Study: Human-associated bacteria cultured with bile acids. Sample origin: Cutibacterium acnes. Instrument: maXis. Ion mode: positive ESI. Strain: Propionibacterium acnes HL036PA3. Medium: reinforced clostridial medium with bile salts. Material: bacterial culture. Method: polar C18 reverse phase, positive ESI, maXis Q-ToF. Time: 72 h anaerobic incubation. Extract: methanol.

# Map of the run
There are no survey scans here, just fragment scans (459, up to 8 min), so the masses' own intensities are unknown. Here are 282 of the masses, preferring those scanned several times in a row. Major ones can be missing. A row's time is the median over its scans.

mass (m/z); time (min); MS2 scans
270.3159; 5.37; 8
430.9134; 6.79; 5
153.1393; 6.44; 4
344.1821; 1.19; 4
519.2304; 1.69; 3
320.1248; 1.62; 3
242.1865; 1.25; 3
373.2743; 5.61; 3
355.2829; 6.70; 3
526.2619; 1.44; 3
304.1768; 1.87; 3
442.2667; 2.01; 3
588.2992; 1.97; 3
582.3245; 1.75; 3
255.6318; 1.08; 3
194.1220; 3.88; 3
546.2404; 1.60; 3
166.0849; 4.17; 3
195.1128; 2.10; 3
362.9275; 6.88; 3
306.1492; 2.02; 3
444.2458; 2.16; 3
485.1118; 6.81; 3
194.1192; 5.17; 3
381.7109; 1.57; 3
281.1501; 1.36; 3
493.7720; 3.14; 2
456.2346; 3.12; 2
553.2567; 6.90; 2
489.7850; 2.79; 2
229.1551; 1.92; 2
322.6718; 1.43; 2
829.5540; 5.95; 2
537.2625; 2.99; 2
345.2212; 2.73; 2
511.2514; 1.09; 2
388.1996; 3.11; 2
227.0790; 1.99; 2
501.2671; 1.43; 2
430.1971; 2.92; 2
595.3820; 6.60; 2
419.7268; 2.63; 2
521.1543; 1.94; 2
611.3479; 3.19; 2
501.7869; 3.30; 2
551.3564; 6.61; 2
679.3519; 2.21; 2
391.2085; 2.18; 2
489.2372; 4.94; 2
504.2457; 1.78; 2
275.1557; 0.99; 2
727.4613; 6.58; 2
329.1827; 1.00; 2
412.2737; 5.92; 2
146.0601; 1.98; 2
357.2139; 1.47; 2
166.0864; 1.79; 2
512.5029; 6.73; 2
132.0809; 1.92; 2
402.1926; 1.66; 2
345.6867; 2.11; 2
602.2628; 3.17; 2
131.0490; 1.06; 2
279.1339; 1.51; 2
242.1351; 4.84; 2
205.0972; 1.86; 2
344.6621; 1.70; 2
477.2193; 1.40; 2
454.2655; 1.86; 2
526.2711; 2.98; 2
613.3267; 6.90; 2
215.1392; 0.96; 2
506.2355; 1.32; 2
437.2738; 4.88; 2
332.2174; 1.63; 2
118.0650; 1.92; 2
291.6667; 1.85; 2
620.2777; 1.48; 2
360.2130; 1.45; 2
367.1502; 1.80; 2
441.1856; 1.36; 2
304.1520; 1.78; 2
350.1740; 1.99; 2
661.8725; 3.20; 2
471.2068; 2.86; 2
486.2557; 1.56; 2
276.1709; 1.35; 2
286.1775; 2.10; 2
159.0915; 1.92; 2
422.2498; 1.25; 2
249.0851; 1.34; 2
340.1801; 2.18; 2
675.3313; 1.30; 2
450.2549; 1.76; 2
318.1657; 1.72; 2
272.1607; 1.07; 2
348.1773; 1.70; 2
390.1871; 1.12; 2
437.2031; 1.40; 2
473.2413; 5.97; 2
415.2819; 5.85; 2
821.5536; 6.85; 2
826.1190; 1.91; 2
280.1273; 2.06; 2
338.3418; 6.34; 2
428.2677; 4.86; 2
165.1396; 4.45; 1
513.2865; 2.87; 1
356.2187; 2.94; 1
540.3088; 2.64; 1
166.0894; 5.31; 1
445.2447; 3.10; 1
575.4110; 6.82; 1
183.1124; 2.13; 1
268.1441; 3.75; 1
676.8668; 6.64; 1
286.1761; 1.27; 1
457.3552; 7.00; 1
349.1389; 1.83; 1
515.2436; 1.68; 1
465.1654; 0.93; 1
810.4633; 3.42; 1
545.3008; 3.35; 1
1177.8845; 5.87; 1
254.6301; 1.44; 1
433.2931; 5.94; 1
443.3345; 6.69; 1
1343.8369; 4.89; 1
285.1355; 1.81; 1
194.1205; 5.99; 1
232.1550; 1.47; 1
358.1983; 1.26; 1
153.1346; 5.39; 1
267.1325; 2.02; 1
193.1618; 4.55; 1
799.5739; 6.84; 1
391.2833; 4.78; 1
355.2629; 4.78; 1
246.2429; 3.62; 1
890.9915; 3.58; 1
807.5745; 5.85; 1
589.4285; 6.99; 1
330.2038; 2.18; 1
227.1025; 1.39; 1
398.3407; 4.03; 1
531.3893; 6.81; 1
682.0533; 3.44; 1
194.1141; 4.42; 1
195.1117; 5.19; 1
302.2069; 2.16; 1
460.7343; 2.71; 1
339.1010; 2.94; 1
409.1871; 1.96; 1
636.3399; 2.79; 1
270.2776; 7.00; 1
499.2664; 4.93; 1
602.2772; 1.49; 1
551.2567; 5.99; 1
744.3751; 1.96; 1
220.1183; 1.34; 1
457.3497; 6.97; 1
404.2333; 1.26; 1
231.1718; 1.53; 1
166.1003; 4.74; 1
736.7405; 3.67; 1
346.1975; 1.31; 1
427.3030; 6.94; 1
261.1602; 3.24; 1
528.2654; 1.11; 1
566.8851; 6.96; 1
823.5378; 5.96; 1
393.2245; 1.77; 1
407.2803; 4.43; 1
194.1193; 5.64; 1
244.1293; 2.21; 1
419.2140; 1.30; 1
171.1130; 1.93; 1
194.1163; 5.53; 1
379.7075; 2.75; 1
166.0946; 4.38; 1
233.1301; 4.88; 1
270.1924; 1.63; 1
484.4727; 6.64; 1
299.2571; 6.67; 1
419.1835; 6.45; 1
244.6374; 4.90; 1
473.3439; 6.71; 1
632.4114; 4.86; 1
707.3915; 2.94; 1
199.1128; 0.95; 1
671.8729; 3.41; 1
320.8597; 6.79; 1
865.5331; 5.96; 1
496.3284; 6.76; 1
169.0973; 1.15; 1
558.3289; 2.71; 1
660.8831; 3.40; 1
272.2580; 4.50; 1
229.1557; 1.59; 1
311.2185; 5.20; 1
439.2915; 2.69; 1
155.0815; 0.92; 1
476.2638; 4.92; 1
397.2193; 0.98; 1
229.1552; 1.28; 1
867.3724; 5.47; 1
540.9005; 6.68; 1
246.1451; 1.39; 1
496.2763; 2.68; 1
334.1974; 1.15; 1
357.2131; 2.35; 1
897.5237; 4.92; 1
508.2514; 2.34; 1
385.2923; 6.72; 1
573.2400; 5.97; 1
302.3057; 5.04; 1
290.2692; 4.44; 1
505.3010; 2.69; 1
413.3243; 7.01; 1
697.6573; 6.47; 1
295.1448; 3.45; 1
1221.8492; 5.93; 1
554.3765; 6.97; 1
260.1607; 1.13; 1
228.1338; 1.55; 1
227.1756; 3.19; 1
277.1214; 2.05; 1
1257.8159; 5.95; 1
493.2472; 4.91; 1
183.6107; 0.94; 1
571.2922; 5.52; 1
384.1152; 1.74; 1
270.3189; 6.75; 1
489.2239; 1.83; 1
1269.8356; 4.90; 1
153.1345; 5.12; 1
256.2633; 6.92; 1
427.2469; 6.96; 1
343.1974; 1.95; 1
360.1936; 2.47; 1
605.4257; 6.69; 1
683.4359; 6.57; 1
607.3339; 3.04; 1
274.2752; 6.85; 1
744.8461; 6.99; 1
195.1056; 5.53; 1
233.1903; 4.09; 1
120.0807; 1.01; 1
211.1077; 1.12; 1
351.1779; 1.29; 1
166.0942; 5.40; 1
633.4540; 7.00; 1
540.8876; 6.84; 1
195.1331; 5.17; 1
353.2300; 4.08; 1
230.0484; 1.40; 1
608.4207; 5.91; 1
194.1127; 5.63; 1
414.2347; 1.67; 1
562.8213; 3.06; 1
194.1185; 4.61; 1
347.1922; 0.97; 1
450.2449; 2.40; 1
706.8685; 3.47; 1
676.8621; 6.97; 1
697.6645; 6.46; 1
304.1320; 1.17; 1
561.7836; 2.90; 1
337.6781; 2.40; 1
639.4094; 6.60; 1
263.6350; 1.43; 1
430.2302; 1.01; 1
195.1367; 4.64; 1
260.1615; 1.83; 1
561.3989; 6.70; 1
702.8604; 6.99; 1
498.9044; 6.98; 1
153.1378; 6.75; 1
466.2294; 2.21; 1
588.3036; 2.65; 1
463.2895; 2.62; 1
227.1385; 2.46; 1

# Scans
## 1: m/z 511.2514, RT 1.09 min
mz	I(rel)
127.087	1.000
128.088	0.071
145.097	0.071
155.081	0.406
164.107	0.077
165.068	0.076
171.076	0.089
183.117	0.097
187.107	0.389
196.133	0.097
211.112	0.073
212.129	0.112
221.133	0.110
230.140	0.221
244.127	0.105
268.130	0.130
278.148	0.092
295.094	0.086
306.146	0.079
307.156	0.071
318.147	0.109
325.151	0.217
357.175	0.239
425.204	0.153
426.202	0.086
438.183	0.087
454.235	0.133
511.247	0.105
Tentatively CC(NC(=O)C1CCCN1C(=O)CNC(=O)C1CC(O)CN1C(=O)C1CCCN1C(=O)CN)C(=O)O or a related isomer (C22H34N6O8, [M+H]+). Confidence 0.67.
Annotated peaks:
m/z 127.087 C6H11N2O+
m/z 145.097 C6H13N2O2+
m/z 155.081 C7H11N2O2+
m/z 164.107 C10H14NO+
m/z 171.076 C7H11N2O3+
m/z 183.117 C14H15+
m/z 196.133 C11H18NO2+
m/z 211.112 C15H15O+
m/z 212.129 C11H18NO3+
m/z 221.133 C17H17+
m/z 244.127 C8H16N6O3+•
m/z 268.130 C12H18N3O4+
m/z 295.094 C13H15N2O6+
m/z 306.146 C15H20N3O4+
m/z 325.151 C14H21N4O5+
m/z 357.175 C15H25N4O6+
m/z 425.204 C19H29N4O7+ (loss of C3H6N2O)
m/z 511.247 C22H35N6O8+ (precursor)

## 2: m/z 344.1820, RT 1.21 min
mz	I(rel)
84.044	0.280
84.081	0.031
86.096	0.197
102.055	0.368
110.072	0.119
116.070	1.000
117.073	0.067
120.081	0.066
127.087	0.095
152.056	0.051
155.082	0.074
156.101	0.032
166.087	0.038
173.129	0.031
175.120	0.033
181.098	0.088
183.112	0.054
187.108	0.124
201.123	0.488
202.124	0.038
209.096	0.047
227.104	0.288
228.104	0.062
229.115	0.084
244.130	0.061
Ion C15H26N3O6+, likely [M+H]+ of C15H25N3O6; structure open. Confidence 0.98. Class: Carboxylic acids and derivatives.
Annotated peaks:
m/z 84.044 C4H6NO+
m/z 86.096 C5H12N+
m/z 102.055 C4H8NO2+
m/z 116.070 C5H10NO2+
m/z 120.081 C8H10N+
m/z 127.087 C6H11N2O+
m/z 152.056 C4H10NO5+
m/z 155.082 C7H11N2O2+
m/z 181.098 C9H13N2O2+
m/z 183.112 C9H15N2O2+
m/z 187.108 C8H15N2O3+
m/z 201.123 C9H17N2O3+
m/z 227.104 C13H13N3O+•
m/z 244.130 C10H18N3O4+
Structure candidates for C15H25N3O6 [M+H]+, most likely first:
Glu-Val-Pro, CC(C)C(NC(=O)C(N)CCC(=O)O)C(=O)N1CCCC1C(=O)O, p=0.47
Val-Glu-Pro, CC(C)C(N)C(=O)NC(CCC(=O)O)C(=O)N1CCCC1C(=O)O, p=0.03
other, p=0.50

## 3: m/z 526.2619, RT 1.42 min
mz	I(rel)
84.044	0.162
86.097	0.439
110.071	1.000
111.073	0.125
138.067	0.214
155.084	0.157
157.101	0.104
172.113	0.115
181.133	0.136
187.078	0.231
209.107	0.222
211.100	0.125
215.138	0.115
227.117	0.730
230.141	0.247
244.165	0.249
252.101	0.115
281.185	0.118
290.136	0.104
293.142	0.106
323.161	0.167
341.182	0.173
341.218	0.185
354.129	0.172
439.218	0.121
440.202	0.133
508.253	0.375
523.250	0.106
Ion C22H36N7O8+, likely [M+H]+ of C22H35N7O8; structure open. Confidence 0.88. Class: Polypeptides. A better scan would help confirm this.
Annotated peaks:
m/z 84.044 C4H6NO+
m/z 86.097 C5H12N+
m/z 110.071 C5H8N3+
m/z 138.067 C6H8N3O+
m/z 157.101 C12H13+
m/z 172.113 C12H14N+
m/z 181.133 C10H17N2O+
m/z 209.107 C14H13N2+
m/z 211.100 C14H13NO+•
m/z 227.117 C14H15N2O+
m/z 244.165 C11H22N3O3+
m/z 252.101 C16H14NO2+
m/z 281.185 C15H25N2O3+
m/z 323.161 C16H23N2O5+
m/z 341.182 C15H25N4O5+
m/z 354.129 C15H20N3O7+
m/z 439.218 C20H31N4O7+ (loss of C2H5N3O)
m/z 508.253 C22H34N7O7+ (loss of H2O)
Structure candidates for C22H35N7O8 [M+H]+, most likely first:
CCC(C)C(NC(=O)CNC(=O)C(N)CCC(=O)O)C(=O)NC(Cc1cnc[nH]1)C(=O)NC(C)C(=O)O (in silico), p=0.11
CC(C)CC(NC(=O)CNC(=O)C(N)CCC(=O)O)C(=O)NC(Cc1cnc[nH]1)C(=O)NC(C)C(=O)O, p=0.06
other, p=0.83

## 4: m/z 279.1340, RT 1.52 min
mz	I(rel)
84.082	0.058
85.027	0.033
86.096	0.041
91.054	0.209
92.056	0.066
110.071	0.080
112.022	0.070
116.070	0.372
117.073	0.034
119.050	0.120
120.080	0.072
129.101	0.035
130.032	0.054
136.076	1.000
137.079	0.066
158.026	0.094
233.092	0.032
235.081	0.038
tyrosyl-proline, NC(Cc1ccc(O)cc1)C(=O)N1CCCC1C(=O)O or a close isomer (C14H18N2O4, [M+H]+). Confidence 0.93. Class: Carboxylic acids and derivatives.
Annotated peaks:
m/z 84.082 C5H10N+
m/z 86.096 C5H12N+
m/z 91.054 C7H7+
m/z 116.070 C5H10NO2+
m/z 119.050 C8H7O+
m/z 120.080 C8H10N+
m/z 136.076 C8H10NO+

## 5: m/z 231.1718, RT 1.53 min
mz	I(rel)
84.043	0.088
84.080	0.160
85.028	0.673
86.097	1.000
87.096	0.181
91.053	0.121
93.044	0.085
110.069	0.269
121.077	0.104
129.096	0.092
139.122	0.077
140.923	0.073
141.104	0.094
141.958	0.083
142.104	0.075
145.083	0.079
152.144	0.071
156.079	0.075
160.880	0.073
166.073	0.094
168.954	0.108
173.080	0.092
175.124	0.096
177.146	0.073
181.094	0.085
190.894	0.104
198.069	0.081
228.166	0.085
Tentatively ValylIsoleucine, CCC(C)C(NC(=O)C(N)C(C)C)C(=O)O or a related isomer (C11H22N2O3, [M+H]+). Confidence 0.54. Class: Carboxylic acids and derivatives. A better scan would help confirm this.
Annotated peaks:
m/z 84.080 C5H10N+
m/z 85.028 C4H5O2+
m/z 86.097 C5H12N+
m/z 91.053 C7H7+
m/z 121.077 C7H9N2+
m/z 152.144 C10H18N+ (loss of CH5NO3)

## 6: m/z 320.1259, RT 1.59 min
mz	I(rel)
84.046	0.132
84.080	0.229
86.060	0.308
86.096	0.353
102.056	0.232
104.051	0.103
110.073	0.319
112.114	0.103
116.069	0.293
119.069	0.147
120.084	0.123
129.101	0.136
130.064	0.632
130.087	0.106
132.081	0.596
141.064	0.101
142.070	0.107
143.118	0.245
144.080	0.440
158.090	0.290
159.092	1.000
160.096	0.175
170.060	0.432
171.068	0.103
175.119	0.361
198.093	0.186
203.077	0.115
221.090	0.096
Likely Tryptophyl-Aspartate, NC(Cc1c[nH]c2ccccc12)C(=O)NC(CC(=O)O)C(=O)O or a close isomer (C15H17N3O5, [M+H]+). Confidence 0.72. Class: Carboxylic acids and derivatives.
Annotated peaks:
m/z 86.060 C4H8NO+
m/z 86.096 C5H12N+
m/z 102.056 C4H8NO2+
m/z 130.064 C9H8N+
m/z 130.087 C6H12NO2+
m/z 132.081 C9H10N+
m/z 144.080 C10H10N+
m/z 159.092 C10H11N2+
m/z 170.060 C11H8NO+
m/z 171.068 C11H9NO+•

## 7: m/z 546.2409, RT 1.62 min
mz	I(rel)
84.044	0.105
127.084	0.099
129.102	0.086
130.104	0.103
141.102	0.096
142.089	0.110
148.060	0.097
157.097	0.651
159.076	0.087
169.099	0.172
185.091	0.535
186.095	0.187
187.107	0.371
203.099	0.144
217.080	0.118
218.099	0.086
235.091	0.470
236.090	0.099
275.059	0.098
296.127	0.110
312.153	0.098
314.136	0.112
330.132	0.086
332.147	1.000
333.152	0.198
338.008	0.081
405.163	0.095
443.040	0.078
Ion C22H36N5O11+, likely [M+H]+ of C22H35N5O11; structure open. Confidence 0.93. Class: Polypeptides.
Annotated peaks:
m/z 84.044 C4H6NO+
m/z 129.102 C6H13N2O+
m/z 141.102 C7H13N2O+
m/z 148.060 C5H10NO4+
m/z 157.097 C7H13N2O2+
m/z 159.076 C6H11N2O3+
m/z 185.091 C6H11N5O2+•
m/z 187.107 C8H15N2O3+
m/z 217.080 C6H11N5O4+•
m/z 314.136 C13H20N3O6+
Structure candidates for C22H35N5O11 [M+H]+, most likely first:
CC(C)C(NC(=O)C(N)CC(=O)O)C(=O)N1CCCC1C(=O)NC(CO)C(=O)NC(CCC(=O)O)C(=O)O (in silico), p=0.22
other, p=0.78

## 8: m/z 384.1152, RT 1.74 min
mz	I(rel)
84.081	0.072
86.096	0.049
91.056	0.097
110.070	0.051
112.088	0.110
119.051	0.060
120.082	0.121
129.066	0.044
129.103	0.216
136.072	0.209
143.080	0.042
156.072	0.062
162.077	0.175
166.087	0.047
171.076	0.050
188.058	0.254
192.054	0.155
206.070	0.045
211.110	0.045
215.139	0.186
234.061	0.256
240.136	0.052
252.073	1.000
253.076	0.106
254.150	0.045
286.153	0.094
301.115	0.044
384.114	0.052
Likely S-N6-succinyladenosine, O=C(O)CC(Nc1ncnc2c1ncn2C1OC(CO)C(O)C1O)C(=O)O (C14H17N5O8, [M+H]+). Confidence 0.72. Class: Purine nucleosides.
Annotated peaks:
m/z 84.081 C5H10N+
m/z 86.096 C5H12N+
m/z 110.070 C5H8N3+
m/z 112.088 C5H10N3+
m/z 120.082 C8H10N+
m/z 129.066 C5H9N2O2+
m/z 129.103 C6H13N2O+
m/z 136.072 C3H10N3O3+
m/z 162.077 C7H8N5+
m/z 166.087 C9H12NO2+
m/z 171.076 C7H11N2O3+
m/z 234.061 C8H12NO7+
m/z 252.073 C9H10N5O4+ (*n1cnc2c(NC(CC(=O)O)C(=O)O)ncnc21)
m/z 301.115 C11H17N4O6+ (loss of C3HNO2)
m/z 384.114 C14H18N5O8+ (precursor)
Structure candidates for C14H17N5O8 [M+H]+, most likely first:
S-N6-succinyladenosine, O=C(O)CC(Nc1ncnc2c1ncn2C1OC(CO)C(O)C1O)C(=O)O, p=0.72
other, p=0.28

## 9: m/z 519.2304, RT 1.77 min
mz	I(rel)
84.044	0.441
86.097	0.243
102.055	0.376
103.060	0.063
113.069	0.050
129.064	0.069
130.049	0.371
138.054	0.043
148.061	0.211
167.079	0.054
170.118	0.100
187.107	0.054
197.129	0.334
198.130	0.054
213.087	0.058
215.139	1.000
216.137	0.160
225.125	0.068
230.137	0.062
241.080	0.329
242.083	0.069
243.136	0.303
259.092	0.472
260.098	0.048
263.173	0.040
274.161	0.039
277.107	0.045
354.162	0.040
Ion C21H35N4O11+, likely [M+H]+ of C21H34N4O11; structure open. Confidence 0.97. Class: Polypeptides.
Annotated peaks:
m/z 84.044 C4H6NO+
m/z 86.097 C5H12N+
m/z 102.055 C4H8NO2+
m/z 130.049 C5H8NO3+
m/z 148.061 C5H10NO4+
m/z 170.118 C9H16NO2+
m/z 187.107 C8H15N2O3+
m/z 197.129 C10H17N2O2+
m/z 213.087 C9H13N2O4+
m/z 215.139 C10H19N2O3+
m/z 216.137 C14H18NO+
m/z 243.136 C14H17N3O+•
m/z 259.092 C10H15N2O6+
Structure candidates for C21H34N4O11 [M+H]+, most likely first:
CC(C)CC(NC(=O)C(N)CCC(=O)O)C(=O)NC(CCC(=O)O)C(=O)NC(CCC(=O)O)C(=O)O (in silico), p=0.15
other, p=0.85

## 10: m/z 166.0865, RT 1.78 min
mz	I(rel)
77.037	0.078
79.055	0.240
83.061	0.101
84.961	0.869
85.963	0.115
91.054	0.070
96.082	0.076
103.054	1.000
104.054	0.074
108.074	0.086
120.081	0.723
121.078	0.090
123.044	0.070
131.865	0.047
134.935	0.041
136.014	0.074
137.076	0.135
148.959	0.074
Likely Phenylalanine, NC(Cc1ccccc1)C(=O)O (C9H11NO2, [M+H]+). A better scan would help confirm this. Confidence 0.83.
Annotated peaks:
m/z 91.054 C7H7+ benzyl/tropylium
m/z 103.054 C8H7+ (loss of CH5NO2)
m/z 120.081 C8H10N+ phenylalanine immonium
m/z 123.044 C7H7O2+ (loss of C2H5N)
Structure candidates for C9H11NO2 [M+H]+, most likely first:
Phenylalanine, NC(Cc1ccccc1)C(=O)O, p=0.83
other, p=0.17

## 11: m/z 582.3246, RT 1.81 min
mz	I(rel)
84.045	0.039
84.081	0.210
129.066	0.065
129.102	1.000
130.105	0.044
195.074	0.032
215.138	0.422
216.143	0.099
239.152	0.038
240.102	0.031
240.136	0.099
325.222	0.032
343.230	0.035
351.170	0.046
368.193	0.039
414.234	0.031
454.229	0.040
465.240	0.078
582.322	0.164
Ion C26H44N7O8+, likely [M+H]+ of C26H43N7O8; structure open. Confidence 0.96. Class: Polypeptides.
Annotated peaks:
m/z 84.081 C5H10N+
m/z 129.066 C5H9N2O2+
m/z 129.102 C6H13N2O+
m/z 454.229 C20H32N5O7+
m/z 582.322 C26H44N7O8+ (precursor)

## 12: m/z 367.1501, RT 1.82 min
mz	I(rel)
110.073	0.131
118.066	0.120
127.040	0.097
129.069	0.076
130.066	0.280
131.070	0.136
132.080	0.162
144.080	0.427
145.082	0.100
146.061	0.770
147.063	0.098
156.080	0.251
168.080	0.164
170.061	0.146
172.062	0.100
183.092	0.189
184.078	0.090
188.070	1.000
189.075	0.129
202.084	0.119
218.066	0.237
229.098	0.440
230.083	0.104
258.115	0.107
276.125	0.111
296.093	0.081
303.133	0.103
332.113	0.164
Level 3: C17H22N2O7 | [M+H]+ | 1-beta-D-Glucopyranosyl-L-tryptophan or isomer | NC(Cc1cn(C2OC(CO)C(O)C(O)C2O)c2ccccc12)C(=O)O. (Nucleosides, nucleotides, and analogues > Nucleoside and nucleotide analogues).
Annotated peaks:
m/z 118.066 C8H8N+
m/z 129.069 C10H9+
m/z 130.066 C9H8N+
m/z 132.080 C9H10N+
m/z 144.080 C10H10N+
m/z 146.061 C9H8NO+
m/z 156.080 C11H10N+
m/z 168.080 C12H10N+
m/z 170.061 C11H8NO+
m/z 183.092 C12H11N2+
m/z 188.070 C11H10NO2+
m/z 218.066 C8H12NO6+
m/z 229.098 C13H13N2O2+
m/z 230.083 C16H10N2+•
m/z 276.125 C15H18NO4+ (loss of C2H5NO3)
m/z 303.133 C16H19N2O4+ (loss of CH2O2 + H2O)
m/z 332.113 C17H18NO6+ (loss of H2O + NH3)

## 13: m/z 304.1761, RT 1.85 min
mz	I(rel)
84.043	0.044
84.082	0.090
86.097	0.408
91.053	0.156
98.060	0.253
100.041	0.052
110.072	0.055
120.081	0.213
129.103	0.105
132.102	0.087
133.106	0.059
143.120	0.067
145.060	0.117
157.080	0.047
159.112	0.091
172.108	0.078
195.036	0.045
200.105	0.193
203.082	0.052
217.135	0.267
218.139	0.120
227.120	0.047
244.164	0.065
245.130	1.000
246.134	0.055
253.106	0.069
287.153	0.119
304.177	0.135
Likely N=C(N)NCCCC1NC(=O)C(Cc2ccccc2)NC1=O or a close isomer (C15H21N5O2, [M+H]+). Confidence 0.74. Class: Carboxylic acids and derivatives.
Annotated peaks:
m/z 84.082 C5H10N+
m/z 86.097 C5H12N+
m/z 98.060 C5H8NO+
m/z 110.072 C5H8N3+
m/z 120.081 C8H10N+
m/z 129.103 C6H13N2O+
m/z 132.102 C6H14NO2+
m/z 172.108 C7H14N3O2+
m/z 200.105 C11H12N4+•
m/z 203.082 C11H11N2O2+
m/z 245.130 C14H17N2O2+ (loss of CH5N3)
m/z 304.177 C15H22N5O2+ (precursor)

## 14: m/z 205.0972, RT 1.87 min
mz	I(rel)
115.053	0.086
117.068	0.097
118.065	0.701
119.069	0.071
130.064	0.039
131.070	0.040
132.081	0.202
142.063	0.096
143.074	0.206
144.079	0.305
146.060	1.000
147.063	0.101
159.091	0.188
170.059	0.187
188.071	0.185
[M+H]+, C11H12N2O2, NC(Cc1c[nH]c2ccccc12)C(=O)O, Tryptophan [level 2] Isomers are not excluded. (Organoheterocyclic compounds > Indoles and derivatives).
Annotated peaks:
m/z 115.053 C9H7+ (loss of C2H6N2O2)
m/z 118.065 C8H8N+ (*c1c[nH]c2ccccc12)
m/z 130.064 C9H8N+ indolylmethyl (quinolinium)
m/z 132.081 C9H10N+ (*Cc1c[nH]c2ccccc12)
m/z 143.074 C10H9N+•
m/z 146.060 C9H8NO+ (loss of C2H5NO)
m/z 159.091 C10H11N2+ tryptophan immonium
m/z 188.071 C11H10NO2+ (loss of NH3)

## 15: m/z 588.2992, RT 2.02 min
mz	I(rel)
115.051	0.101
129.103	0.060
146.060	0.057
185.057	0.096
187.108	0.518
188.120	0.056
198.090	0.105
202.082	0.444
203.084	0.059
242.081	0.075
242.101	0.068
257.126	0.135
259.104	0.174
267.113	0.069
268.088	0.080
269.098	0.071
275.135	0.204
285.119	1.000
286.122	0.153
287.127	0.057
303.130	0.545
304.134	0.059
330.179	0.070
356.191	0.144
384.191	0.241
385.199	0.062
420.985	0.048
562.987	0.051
Ion C24H42N7O10+, likely [M+H]+ of C24H41N7O10; structure open. Confidence 0.92. Class: Carboxylic acids and derivatives.
Annotated peaks:
m/z 115.051 C4H7N2O2+
m/z 129.103 C6H13N2O+
m/z 146.060 C9H8NO+
m/z 185.057 C8H5N6+
m/z 187.108 C8H15N2O3+
m/z 198.090 C11H10N4+•
m/z 202.082 C7H12N3O4+
m/z 242.081 C14H12NO3+
m/z 259.104 C9H15N4O5+
m/z 267.113 C16H15N2O2+
m/z 275.135 C10H19N4O5+
m/z 384.191 C21H26N3O4+

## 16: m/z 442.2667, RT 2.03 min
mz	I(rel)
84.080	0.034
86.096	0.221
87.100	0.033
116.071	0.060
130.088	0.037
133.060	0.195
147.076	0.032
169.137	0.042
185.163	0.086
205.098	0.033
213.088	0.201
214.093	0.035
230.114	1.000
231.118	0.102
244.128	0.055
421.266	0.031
Ion C20H36N5O6+, likely [M+H]+ of C20H35N5O6; structure open. Confidence 0.94.
Annotated peaks:
m/z 86.096 C5H12N+
m/z 116.071 C5H10NO2+
m/z 213.088 C9H13N2O4+
m/z 230.114 C9H16N3O4+
m/z 244.128 C10H18N3O4+
Structure candidates for C20H35N5O6 [M+H]+, most likely first:
CC(C)CC(N)C(=O)NC(C(=O)N1CCCC1C(=O)NC(CC(N)=O)C(=O)O)C(C)C (in silico), p=0.09
CCC(C)C(N)C(=O)NC(C(=O)N1CCCC1C(=O)NC(CC(N)=O)C(=O)O)C(C)C (in silico), p=0.06
other, p=0.85

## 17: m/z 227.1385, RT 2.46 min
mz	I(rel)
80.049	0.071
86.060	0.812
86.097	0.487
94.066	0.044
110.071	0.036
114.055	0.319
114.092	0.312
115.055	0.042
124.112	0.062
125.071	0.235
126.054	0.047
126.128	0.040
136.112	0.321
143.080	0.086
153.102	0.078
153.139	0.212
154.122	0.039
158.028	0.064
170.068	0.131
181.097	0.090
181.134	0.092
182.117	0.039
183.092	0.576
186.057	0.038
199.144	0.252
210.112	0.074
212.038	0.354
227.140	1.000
Likely cyclo(L-Leu-L-4-Hyp), CC(C)CC1NC(=O)C2CC(O)CN2C1=O or a close isomer (C11H18N2O3, [M+H]+). Confidence 0.82. Class: Carboxylic acids and derivatives.
Annotated peaks:
m/z 80.049 C5H6N+
m/z 86.060 C4H8NO+
m/z 86.097 C5H12N+
m/z 94.066 C6H8N+
m/z 114.055 C5H8NO2+
m/z 114.092 C6H12NO+
m/z 115.055 C9H7+
m/z 124.112 C8H14N+
m/z 125.071 C6H9N2O+
m/z 126.054 C6H8NO2+
m/z 126.128 C8H16N+
m/z 136.112 C9H14N+ (loss of C2H5NO3)
m/z 153.102 C8H13N2O+ (loss of C3H6O2)
m/z 153.139 C9H17N2+ (loss of C2H2O3)
m/z 154.122 C9H16NO+ (loss of C2H3NO2)
m/z 170.068 C7H10N2O3+•
m/z 181.097 C9H13N2O2+ (loss of C2H6O)
m/z 181.134 C10H17N2O+ (loss of CH2O2)
m/z 182.117 C10H16NO2+ (loss of CH3NO)
m/z 199.144 C10H19N2O2+ (loss of CO)
m/z 210.112 C11H16NO3+ (loss of NH3)
m/z 227.140 C11H19N2O3+ (precursor)
Structure candidates for C11H18N2O3 [M+H]+, most likely first:
cyclo(L-Leu-L-4-Hyp), CC(C)CC1NC(=O)C2CC(O)CN2C1=O, p=0.26
CC(C)CC1NC(=O)C2C(O)CCN2C1=O, p=0.13
CCC(C)C1NC(=O)C2CC(O)CN2C1=O, p=0.05
other, p=0.56

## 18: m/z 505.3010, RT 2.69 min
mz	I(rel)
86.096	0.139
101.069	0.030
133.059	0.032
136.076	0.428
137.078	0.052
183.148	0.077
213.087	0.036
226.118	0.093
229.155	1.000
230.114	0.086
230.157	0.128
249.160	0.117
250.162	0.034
Tentatively CCC(C)C(NC(=O)C1CCCN1C(=O)C(NC(=O)C(N)Cc1ccc(O)cc1)C(C)CC)C(=O)O or a related isomer (C26H40N4O6, [M+H]+). Confidence 0.52.
Annotated peaks:
m/z 86.096 C5H12N+
m/z 136.076 C8H10NO+
m/z 183.148 C10H19N2O+
m/z 226.118 C10H16N3O3+
m/z 229.155 C11H21N2O3+
m/z 230.114 C9H16N3O4+
m/z 249.160 C14H21N2O2+
Structure candidates for C26H40N4O6 [M+H]+, most likely first:
CCC(C)C(NC(=O)C1CCCN1C(=O)C(NC(=O)C(N)Cc1ccc(O)cc1)C(C)CC)C(=O)O, p=0.38
CCC(C)C(NC(=O)C1CCCN1C(=O)C(CC(C)C)NC(=O)C(N)Cc1ccc(O)cc1)C(=O)O (in silico), p=0.03
CCC(C)C(NC(=O)C(N)Cc1ccc(O)cc1)C(=O)N1CCCC1C(=O)NC(CC(C)C)C(=O)O (in silico), p=0.03
other, p=0.56

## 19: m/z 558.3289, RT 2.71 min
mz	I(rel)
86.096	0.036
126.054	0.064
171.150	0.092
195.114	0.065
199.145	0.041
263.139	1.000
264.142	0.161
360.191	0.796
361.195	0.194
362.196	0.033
Likely CC(C)C(N)C(=O)NC(C(=O)N1CCCC1C(=O)N1CCCC1C(=O)NC(Cc1ccccc1)C(=O)O)C(C)C or a close isomer (C29H43N5O6, [M+H]+). Confidence 0.78. Class: Polypeptides.
Annotated peaks:
m/z 126.054 C6H8NO2+
m/z 171.150 C9H19N2O+
m/z 195.114 C10H15N2O2+
m/z 199.145 C10H19N2O2+
m/z 263.139 C14H19N2O3+
m/z 360.191 C19H26N3O4+

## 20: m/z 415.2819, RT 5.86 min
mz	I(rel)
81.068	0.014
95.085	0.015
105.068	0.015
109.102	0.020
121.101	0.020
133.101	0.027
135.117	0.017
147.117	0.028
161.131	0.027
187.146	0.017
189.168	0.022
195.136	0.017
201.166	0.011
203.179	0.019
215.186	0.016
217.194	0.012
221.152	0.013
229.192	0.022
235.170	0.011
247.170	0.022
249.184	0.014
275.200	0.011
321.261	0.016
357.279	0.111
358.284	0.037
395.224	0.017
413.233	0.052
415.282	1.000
ChenoDeoxyCholic acid, CC(CCC(=O)O)C1CCC2C3C(O)CC4CC(O)CCC4(C)C3CCC12C or a close isomer (C24H40O4, [M+Na]+). Confidence 0.92. Class: Steroids and steroid derivatives.
Annotated peaks:
m/z 95.085 C7H11+
m/z 121.101 C9H13+
m/z 133.101 C10H13+
m/z 135.117 C10H15+
m/z 147.117 C11H15+
m/z 195.136 C10H20NaO2+
m/z 203.179 C15H23+
m/z 217.194 C16H25+
m/z 235.170 C15H23O2+
m/z 247.170 C16H23O2+
m/z 275.200 C18H27O2+
m/z 357.279 C24H37O2+
m/z 415.282 C24H40NaO4+ (precursor)

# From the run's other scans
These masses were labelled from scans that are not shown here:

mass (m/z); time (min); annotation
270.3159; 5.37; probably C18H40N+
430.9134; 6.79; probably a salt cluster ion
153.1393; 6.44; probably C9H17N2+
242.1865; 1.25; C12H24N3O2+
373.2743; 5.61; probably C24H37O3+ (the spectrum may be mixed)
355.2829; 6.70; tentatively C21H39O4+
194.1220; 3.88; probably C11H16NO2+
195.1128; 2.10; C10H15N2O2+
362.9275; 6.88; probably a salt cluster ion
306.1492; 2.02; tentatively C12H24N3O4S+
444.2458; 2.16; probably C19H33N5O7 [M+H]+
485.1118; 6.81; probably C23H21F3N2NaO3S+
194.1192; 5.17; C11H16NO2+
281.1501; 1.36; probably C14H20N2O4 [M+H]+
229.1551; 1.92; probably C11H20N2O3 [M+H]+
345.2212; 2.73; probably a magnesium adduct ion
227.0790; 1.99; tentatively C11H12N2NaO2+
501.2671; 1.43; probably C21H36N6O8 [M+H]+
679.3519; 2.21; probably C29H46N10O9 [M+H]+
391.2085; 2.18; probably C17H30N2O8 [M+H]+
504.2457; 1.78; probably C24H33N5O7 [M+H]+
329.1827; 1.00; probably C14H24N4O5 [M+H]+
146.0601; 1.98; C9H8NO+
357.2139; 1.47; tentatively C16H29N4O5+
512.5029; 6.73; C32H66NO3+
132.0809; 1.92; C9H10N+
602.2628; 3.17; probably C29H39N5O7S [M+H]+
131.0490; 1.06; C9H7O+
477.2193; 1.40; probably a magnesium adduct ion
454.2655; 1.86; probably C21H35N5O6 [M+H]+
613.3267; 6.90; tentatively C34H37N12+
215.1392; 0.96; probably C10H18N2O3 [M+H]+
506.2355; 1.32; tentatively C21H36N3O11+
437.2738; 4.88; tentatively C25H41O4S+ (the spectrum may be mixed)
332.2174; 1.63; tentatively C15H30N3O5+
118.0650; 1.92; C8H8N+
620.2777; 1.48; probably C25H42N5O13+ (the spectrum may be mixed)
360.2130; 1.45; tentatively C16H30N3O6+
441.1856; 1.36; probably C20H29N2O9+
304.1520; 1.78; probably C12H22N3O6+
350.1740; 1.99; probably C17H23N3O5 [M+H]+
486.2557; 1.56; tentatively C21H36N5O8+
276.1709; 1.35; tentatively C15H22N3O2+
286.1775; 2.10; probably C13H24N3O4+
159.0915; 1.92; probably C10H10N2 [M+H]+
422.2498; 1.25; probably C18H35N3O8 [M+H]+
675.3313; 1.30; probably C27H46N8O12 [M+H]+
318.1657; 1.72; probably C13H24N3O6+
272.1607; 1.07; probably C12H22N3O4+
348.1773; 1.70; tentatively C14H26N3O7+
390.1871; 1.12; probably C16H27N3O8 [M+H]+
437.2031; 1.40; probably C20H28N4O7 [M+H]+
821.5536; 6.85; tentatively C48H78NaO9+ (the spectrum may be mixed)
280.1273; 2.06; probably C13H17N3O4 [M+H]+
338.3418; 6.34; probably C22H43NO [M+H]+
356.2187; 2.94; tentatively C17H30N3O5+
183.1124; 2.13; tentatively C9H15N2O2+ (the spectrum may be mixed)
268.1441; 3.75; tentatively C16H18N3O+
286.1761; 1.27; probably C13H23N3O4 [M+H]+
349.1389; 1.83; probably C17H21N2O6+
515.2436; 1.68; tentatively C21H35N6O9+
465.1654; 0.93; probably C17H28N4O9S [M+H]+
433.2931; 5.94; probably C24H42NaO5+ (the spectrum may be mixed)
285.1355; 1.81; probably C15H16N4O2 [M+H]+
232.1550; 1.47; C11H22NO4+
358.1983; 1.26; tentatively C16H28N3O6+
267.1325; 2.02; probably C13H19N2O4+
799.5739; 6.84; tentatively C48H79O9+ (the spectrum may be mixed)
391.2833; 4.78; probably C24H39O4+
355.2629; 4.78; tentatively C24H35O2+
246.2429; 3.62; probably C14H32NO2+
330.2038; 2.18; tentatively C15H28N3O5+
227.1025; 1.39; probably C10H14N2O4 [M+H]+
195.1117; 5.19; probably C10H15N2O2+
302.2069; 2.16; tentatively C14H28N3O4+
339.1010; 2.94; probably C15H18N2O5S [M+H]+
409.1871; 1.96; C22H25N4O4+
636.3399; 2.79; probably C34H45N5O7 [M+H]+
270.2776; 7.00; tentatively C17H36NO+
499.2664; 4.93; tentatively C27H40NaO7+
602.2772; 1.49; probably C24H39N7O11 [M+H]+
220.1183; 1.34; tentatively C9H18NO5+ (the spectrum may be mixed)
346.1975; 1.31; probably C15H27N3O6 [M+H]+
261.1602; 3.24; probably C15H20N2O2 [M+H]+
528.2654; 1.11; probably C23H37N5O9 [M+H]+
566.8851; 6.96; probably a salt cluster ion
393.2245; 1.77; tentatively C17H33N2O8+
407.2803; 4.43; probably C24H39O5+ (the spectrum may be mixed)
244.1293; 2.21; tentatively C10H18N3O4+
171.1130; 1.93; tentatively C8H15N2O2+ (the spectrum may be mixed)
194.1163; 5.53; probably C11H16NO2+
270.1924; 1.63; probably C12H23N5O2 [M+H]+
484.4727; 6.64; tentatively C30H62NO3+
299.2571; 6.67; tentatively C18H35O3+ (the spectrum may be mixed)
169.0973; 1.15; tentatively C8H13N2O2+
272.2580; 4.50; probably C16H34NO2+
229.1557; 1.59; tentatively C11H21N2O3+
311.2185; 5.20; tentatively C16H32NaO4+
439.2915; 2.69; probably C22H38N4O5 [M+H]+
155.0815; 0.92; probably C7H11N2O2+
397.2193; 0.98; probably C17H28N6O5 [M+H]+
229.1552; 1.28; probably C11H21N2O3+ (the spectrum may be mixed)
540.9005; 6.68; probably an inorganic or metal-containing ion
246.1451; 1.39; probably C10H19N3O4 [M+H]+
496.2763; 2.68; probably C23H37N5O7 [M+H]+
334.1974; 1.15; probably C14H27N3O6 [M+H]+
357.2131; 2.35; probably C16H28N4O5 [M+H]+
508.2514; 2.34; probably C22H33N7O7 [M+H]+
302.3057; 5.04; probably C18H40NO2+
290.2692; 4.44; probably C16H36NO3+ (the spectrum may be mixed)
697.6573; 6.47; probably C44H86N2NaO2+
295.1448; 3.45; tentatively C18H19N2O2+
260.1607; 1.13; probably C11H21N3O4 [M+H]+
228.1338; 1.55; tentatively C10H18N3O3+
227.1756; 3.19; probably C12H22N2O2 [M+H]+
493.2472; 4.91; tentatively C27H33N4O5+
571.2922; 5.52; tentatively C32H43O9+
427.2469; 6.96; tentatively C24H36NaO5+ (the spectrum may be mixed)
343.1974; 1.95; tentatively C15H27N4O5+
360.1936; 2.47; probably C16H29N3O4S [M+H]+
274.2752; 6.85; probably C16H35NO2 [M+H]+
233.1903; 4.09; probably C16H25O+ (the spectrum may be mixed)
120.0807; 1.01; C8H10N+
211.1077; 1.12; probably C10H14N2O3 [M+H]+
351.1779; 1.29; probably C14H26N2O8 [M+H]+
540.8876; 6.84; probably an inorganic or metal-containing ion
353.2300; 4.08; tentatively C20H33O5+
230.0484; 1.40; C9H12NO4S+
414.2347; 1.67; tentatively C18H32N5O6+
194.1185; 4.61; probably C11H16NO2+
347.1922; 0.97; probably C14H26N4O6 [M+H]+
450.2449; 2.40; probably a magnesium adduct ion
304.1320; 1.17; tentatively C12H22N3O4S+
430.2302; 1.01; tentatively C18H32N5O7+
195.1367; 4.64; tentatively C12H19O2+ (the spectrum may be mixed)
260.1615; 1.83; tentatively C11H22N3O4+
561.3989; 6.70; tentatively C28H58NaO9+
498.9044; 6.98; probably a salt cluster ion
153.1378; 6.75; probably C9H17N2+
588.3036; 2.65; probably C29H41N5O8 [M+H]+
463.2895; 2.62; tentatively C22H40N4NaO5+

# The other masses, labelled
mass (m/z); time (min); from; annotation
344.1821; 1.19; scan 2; probably C15H25N3O6 [M+H]+
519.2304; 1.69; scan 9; probably C21H34N4O11 [M+H]+
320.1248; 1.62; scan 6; likely Tryptophyl-Aspartate or an isomer, C15H17N3O5 [M+H]+
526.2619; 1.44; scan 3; probably C22H35N7O8 [M+H]+
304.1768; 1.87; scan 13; likely N=C(N)NCCCC1NC(=O)C(Cc2ccccc2)NC1=O or an isomer, C15H21N5O2 [M+H]+
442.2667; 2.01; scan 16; probably C20H35N5O6 [M+H]+
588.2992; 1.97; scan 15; probably C24H41N7O10 [M+H]+
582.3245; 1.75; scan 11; probably C26H43N7O8 [M+H]+
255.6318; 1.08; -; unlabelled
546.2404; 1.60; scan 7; probably C22H35N5O11 [M+H]+
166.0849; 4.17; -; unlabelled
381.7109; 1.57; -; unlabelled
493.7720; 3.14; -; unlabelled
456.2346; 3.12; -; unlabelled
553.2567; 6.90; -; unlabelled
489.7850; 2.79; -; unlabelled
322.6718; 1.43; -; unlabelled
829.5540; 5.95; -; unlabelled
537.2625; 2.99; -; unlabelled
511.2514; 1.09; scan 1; tentatively CC(NC(=O)C1CCCN1C(=O)CNC(=O)C1CC(O)CN1C(=O)C1CCCN1C(=O)CN)C(=O)O or an isomer, C22H34N6O8 [M+H]+
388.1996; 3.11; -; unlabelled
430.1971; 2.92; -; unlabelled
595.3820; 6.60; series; likely an ethoxylated polymer, one of a series 44.026 Da apart in neutral mass
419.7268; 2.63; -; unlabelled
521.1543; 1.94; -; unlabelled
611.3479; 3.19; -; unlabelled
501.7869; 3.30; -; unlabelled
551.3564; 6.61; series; likely an ethoxylated polymer, one of a series 44.026 Da apart in neutral mass
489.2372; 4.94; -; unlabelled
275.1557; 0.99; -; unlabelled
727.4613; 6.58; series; likely an ethoxylated polymer, one of a series 44.026 Da apart in neutral mass
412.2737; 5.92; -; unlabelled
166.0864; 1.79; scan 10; likely Phenylalanine, C9H11NO2 [M+H]+
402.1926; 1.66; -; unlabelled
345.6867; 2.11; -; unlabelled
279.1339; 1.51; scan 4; tyrosyl-proline or an isomer, C14H18N2O4 [M+H]+
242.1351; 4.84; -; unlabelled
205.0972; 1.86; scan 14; putatively Tryptophan, C11H12N2O2 [M+H]+
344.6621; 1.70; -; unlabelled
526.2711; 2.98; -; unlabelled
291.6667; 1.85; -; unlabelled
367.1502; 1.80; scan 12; tentatively 1-beta-D-Glucopyranosyl-L-tryptophan or an isomer, C17H22N2O7 [M+H]+
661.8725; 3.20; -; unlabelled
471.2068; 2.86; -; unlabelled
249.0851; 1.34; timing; probably [M+Na]+ of the molecule that gives 227.1025 (C10H14N2O4)
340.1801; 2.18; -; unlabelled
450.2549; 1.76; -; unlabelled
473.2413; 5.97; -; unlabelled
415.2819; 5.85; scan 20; ChenoDeoxyCholic acid or an isomer, C24H40O4 [M+Na]+
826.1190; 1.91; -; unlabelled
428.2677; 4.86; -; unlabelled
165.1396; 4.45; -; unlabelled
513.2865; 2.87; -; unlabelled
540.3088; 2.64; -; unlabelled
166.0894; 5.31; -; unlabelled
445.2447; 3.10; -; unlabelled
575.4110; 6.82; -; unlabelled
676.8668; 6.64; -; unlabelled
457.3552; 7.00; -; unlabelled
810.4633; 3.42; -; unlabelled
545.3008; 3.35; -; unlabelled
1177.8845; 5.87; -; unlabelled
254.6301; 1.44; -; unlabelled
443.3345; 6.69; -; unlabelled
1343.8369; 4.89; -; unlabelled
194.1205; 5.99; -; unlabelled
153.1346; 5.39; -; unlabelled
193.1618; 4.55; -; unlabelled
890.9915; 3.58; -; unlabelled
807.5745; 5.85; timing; probably [2M+Na]+ of the molecule that gives 415.2819 (ChenoDeoxyCholic acid or an isomer)
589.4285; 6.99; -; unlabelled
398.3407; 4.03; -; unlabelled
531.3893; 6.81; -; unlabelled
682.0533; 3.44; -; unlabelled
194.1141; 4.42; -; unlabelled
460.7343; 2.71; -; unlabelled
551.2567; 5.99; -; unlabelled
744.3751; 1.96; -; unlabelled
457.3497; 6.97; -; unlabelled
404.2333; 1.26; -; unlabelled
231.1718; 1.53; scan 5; tentatively ValylIsoleucine or an isomer, C11H22N2O3 [M+H]+
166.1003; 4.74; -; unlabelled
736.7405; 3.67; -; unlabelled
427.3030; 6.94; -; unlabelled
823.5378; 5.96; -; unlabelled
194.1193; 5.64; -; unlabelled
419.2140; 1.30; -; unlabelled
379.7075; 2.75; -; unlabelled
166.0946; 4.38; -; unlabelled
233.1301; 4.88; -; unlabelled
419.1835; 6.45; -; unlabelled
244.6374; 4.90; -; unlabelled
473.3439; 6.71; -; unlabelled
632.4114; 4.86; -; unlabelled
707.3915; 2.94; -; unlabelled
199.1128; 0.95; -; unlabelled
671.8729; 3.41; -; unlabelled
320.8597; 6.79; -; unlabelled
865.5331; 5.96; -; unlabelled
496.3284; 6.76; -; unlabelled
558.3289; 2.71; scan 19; likely CC(C)C(N)C(=O)NC(C(=O)N1CCCC1C(=O)N1CCCC1C(=O)NC(Cc1ccccc1)C(=O)O)C(C)C or an isomer, C29H43N5O6 [M+H]+
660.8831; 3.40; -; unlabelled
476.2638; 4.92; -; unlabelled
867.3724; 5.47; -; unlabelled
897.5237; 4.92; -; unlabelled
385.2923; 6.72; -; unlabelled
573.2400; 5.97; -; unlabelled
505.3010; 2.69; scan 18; tentatively CCC(C)C(NC(=O)C1CCCN1C(=O)C(NC(=O)C(N)Cc1ccc(O)cc1)C(C)CC)C(=O)O or an isomer, C26H40N4O6 [M+H]+
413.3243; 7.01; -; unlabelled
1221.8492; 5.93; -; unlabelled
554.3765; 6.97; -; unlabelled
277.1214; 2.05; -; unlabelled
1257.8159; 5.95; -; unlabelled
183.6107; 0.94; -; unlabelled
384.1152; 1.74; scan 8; likely S-N6-succinyladenosine, C14H17N5O8 [M+H]+
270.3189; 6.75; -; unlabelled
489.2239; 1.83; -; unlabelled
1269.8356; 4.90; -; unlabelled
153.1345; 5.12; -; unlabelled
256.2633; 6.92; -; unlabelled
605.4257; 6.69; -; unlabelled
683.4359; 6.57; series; likely an ethoxylated polymer, one of a series 44.026 Da apart in neutral mass
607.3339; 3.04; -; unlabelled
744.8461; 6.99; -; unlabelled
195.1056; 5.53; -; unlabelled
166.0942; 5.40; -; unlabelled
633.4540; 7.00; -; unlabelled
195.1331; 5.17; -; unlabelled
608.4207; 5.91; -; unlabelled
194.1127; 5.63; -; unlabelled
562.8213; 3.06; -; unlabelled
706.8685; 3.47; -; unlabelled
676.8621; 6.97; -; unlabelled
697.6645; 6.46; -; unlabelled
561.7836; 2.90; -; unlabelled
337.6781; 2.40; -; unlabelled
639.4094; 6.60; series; likely an ethoxylated polymer, one of a series 44.026 Da apart in neutral mass
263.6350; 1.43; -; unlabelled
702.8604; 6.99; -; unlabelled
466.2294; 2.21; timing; probably [M+Na]+ of the molecule that gives 444.2458 (C19H33N5O7)
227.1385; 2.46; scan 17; likely cyclo(L-Leu-L-4-Hyp) or an isomer, C11H18N2O3 [M+H]+

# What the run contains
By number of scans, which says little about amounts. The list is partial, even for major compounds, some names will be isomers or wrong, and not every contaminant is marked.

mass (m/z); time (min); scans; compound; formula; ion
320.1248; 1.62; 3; likely Tryptophyl-Aspartate or an isomer; C15H17N3O5; [M+H]+
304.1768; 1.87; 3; likely N=C(N)NCCCC1NC(=O)C(Cc2ccccc2)NC1=O or an isomer; C15H21N5O2; [M+H]+
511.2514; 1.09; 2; tentatively CC(NC(=O)C1CCCN1C(=O)CNC(=O)C1CC(O)CN1C(=O)C1CCCN1C(=O)CN)C(=O)O or an isomer; C22H34N6O8; [M+H]+
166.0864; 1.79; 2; likely Phenylalanine; C9H11NO2; [M+H]+
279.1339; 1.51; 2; tyrosyl-proline or an isomer; C14H18N2O4; [M+H]+
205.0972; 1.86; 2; putatively Tryptophan; C11H12N2O2; [M+H]+
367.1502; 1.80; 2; tentatively 1-beta-D-Glucopyranosyl-L-tryptophan or an isomer; C17H22N2O7; [M+H]+
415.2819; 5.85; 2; ChenoDeoxyCholic acid or an isomer; C24H40O4; [M+Na]+
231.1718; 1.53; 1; tentatively ValylIsoleucine or an isomer; C11H22N2O3; [M+H]+
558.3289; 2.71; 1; likely CC(C)C(N)C(=O)NC(C(=O)N1CCCC1C(=O)N1CCCC1C(=O)NC(Cc1ccccc1)C(=O)O)C(C)C or an isomer; C29H43N5O6; [M+H]+
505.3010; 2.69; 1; tentatively CCC(C)C(NC(=O)C1CCCN1C(=O)C(NC(=O)C(N)Cc1ccc(O)cc1)C(C)CC)C(=O)O or an isomer; C26H40N4O6; [M+H]+
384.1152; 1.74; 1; likely S-N6-succinyladenosine; C14H17N5O8; [M+H]+
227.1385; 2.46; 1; likely cyclo(L-Leu-L-4-Hyp) or an isomer; C11H18N2O3; [M+H]+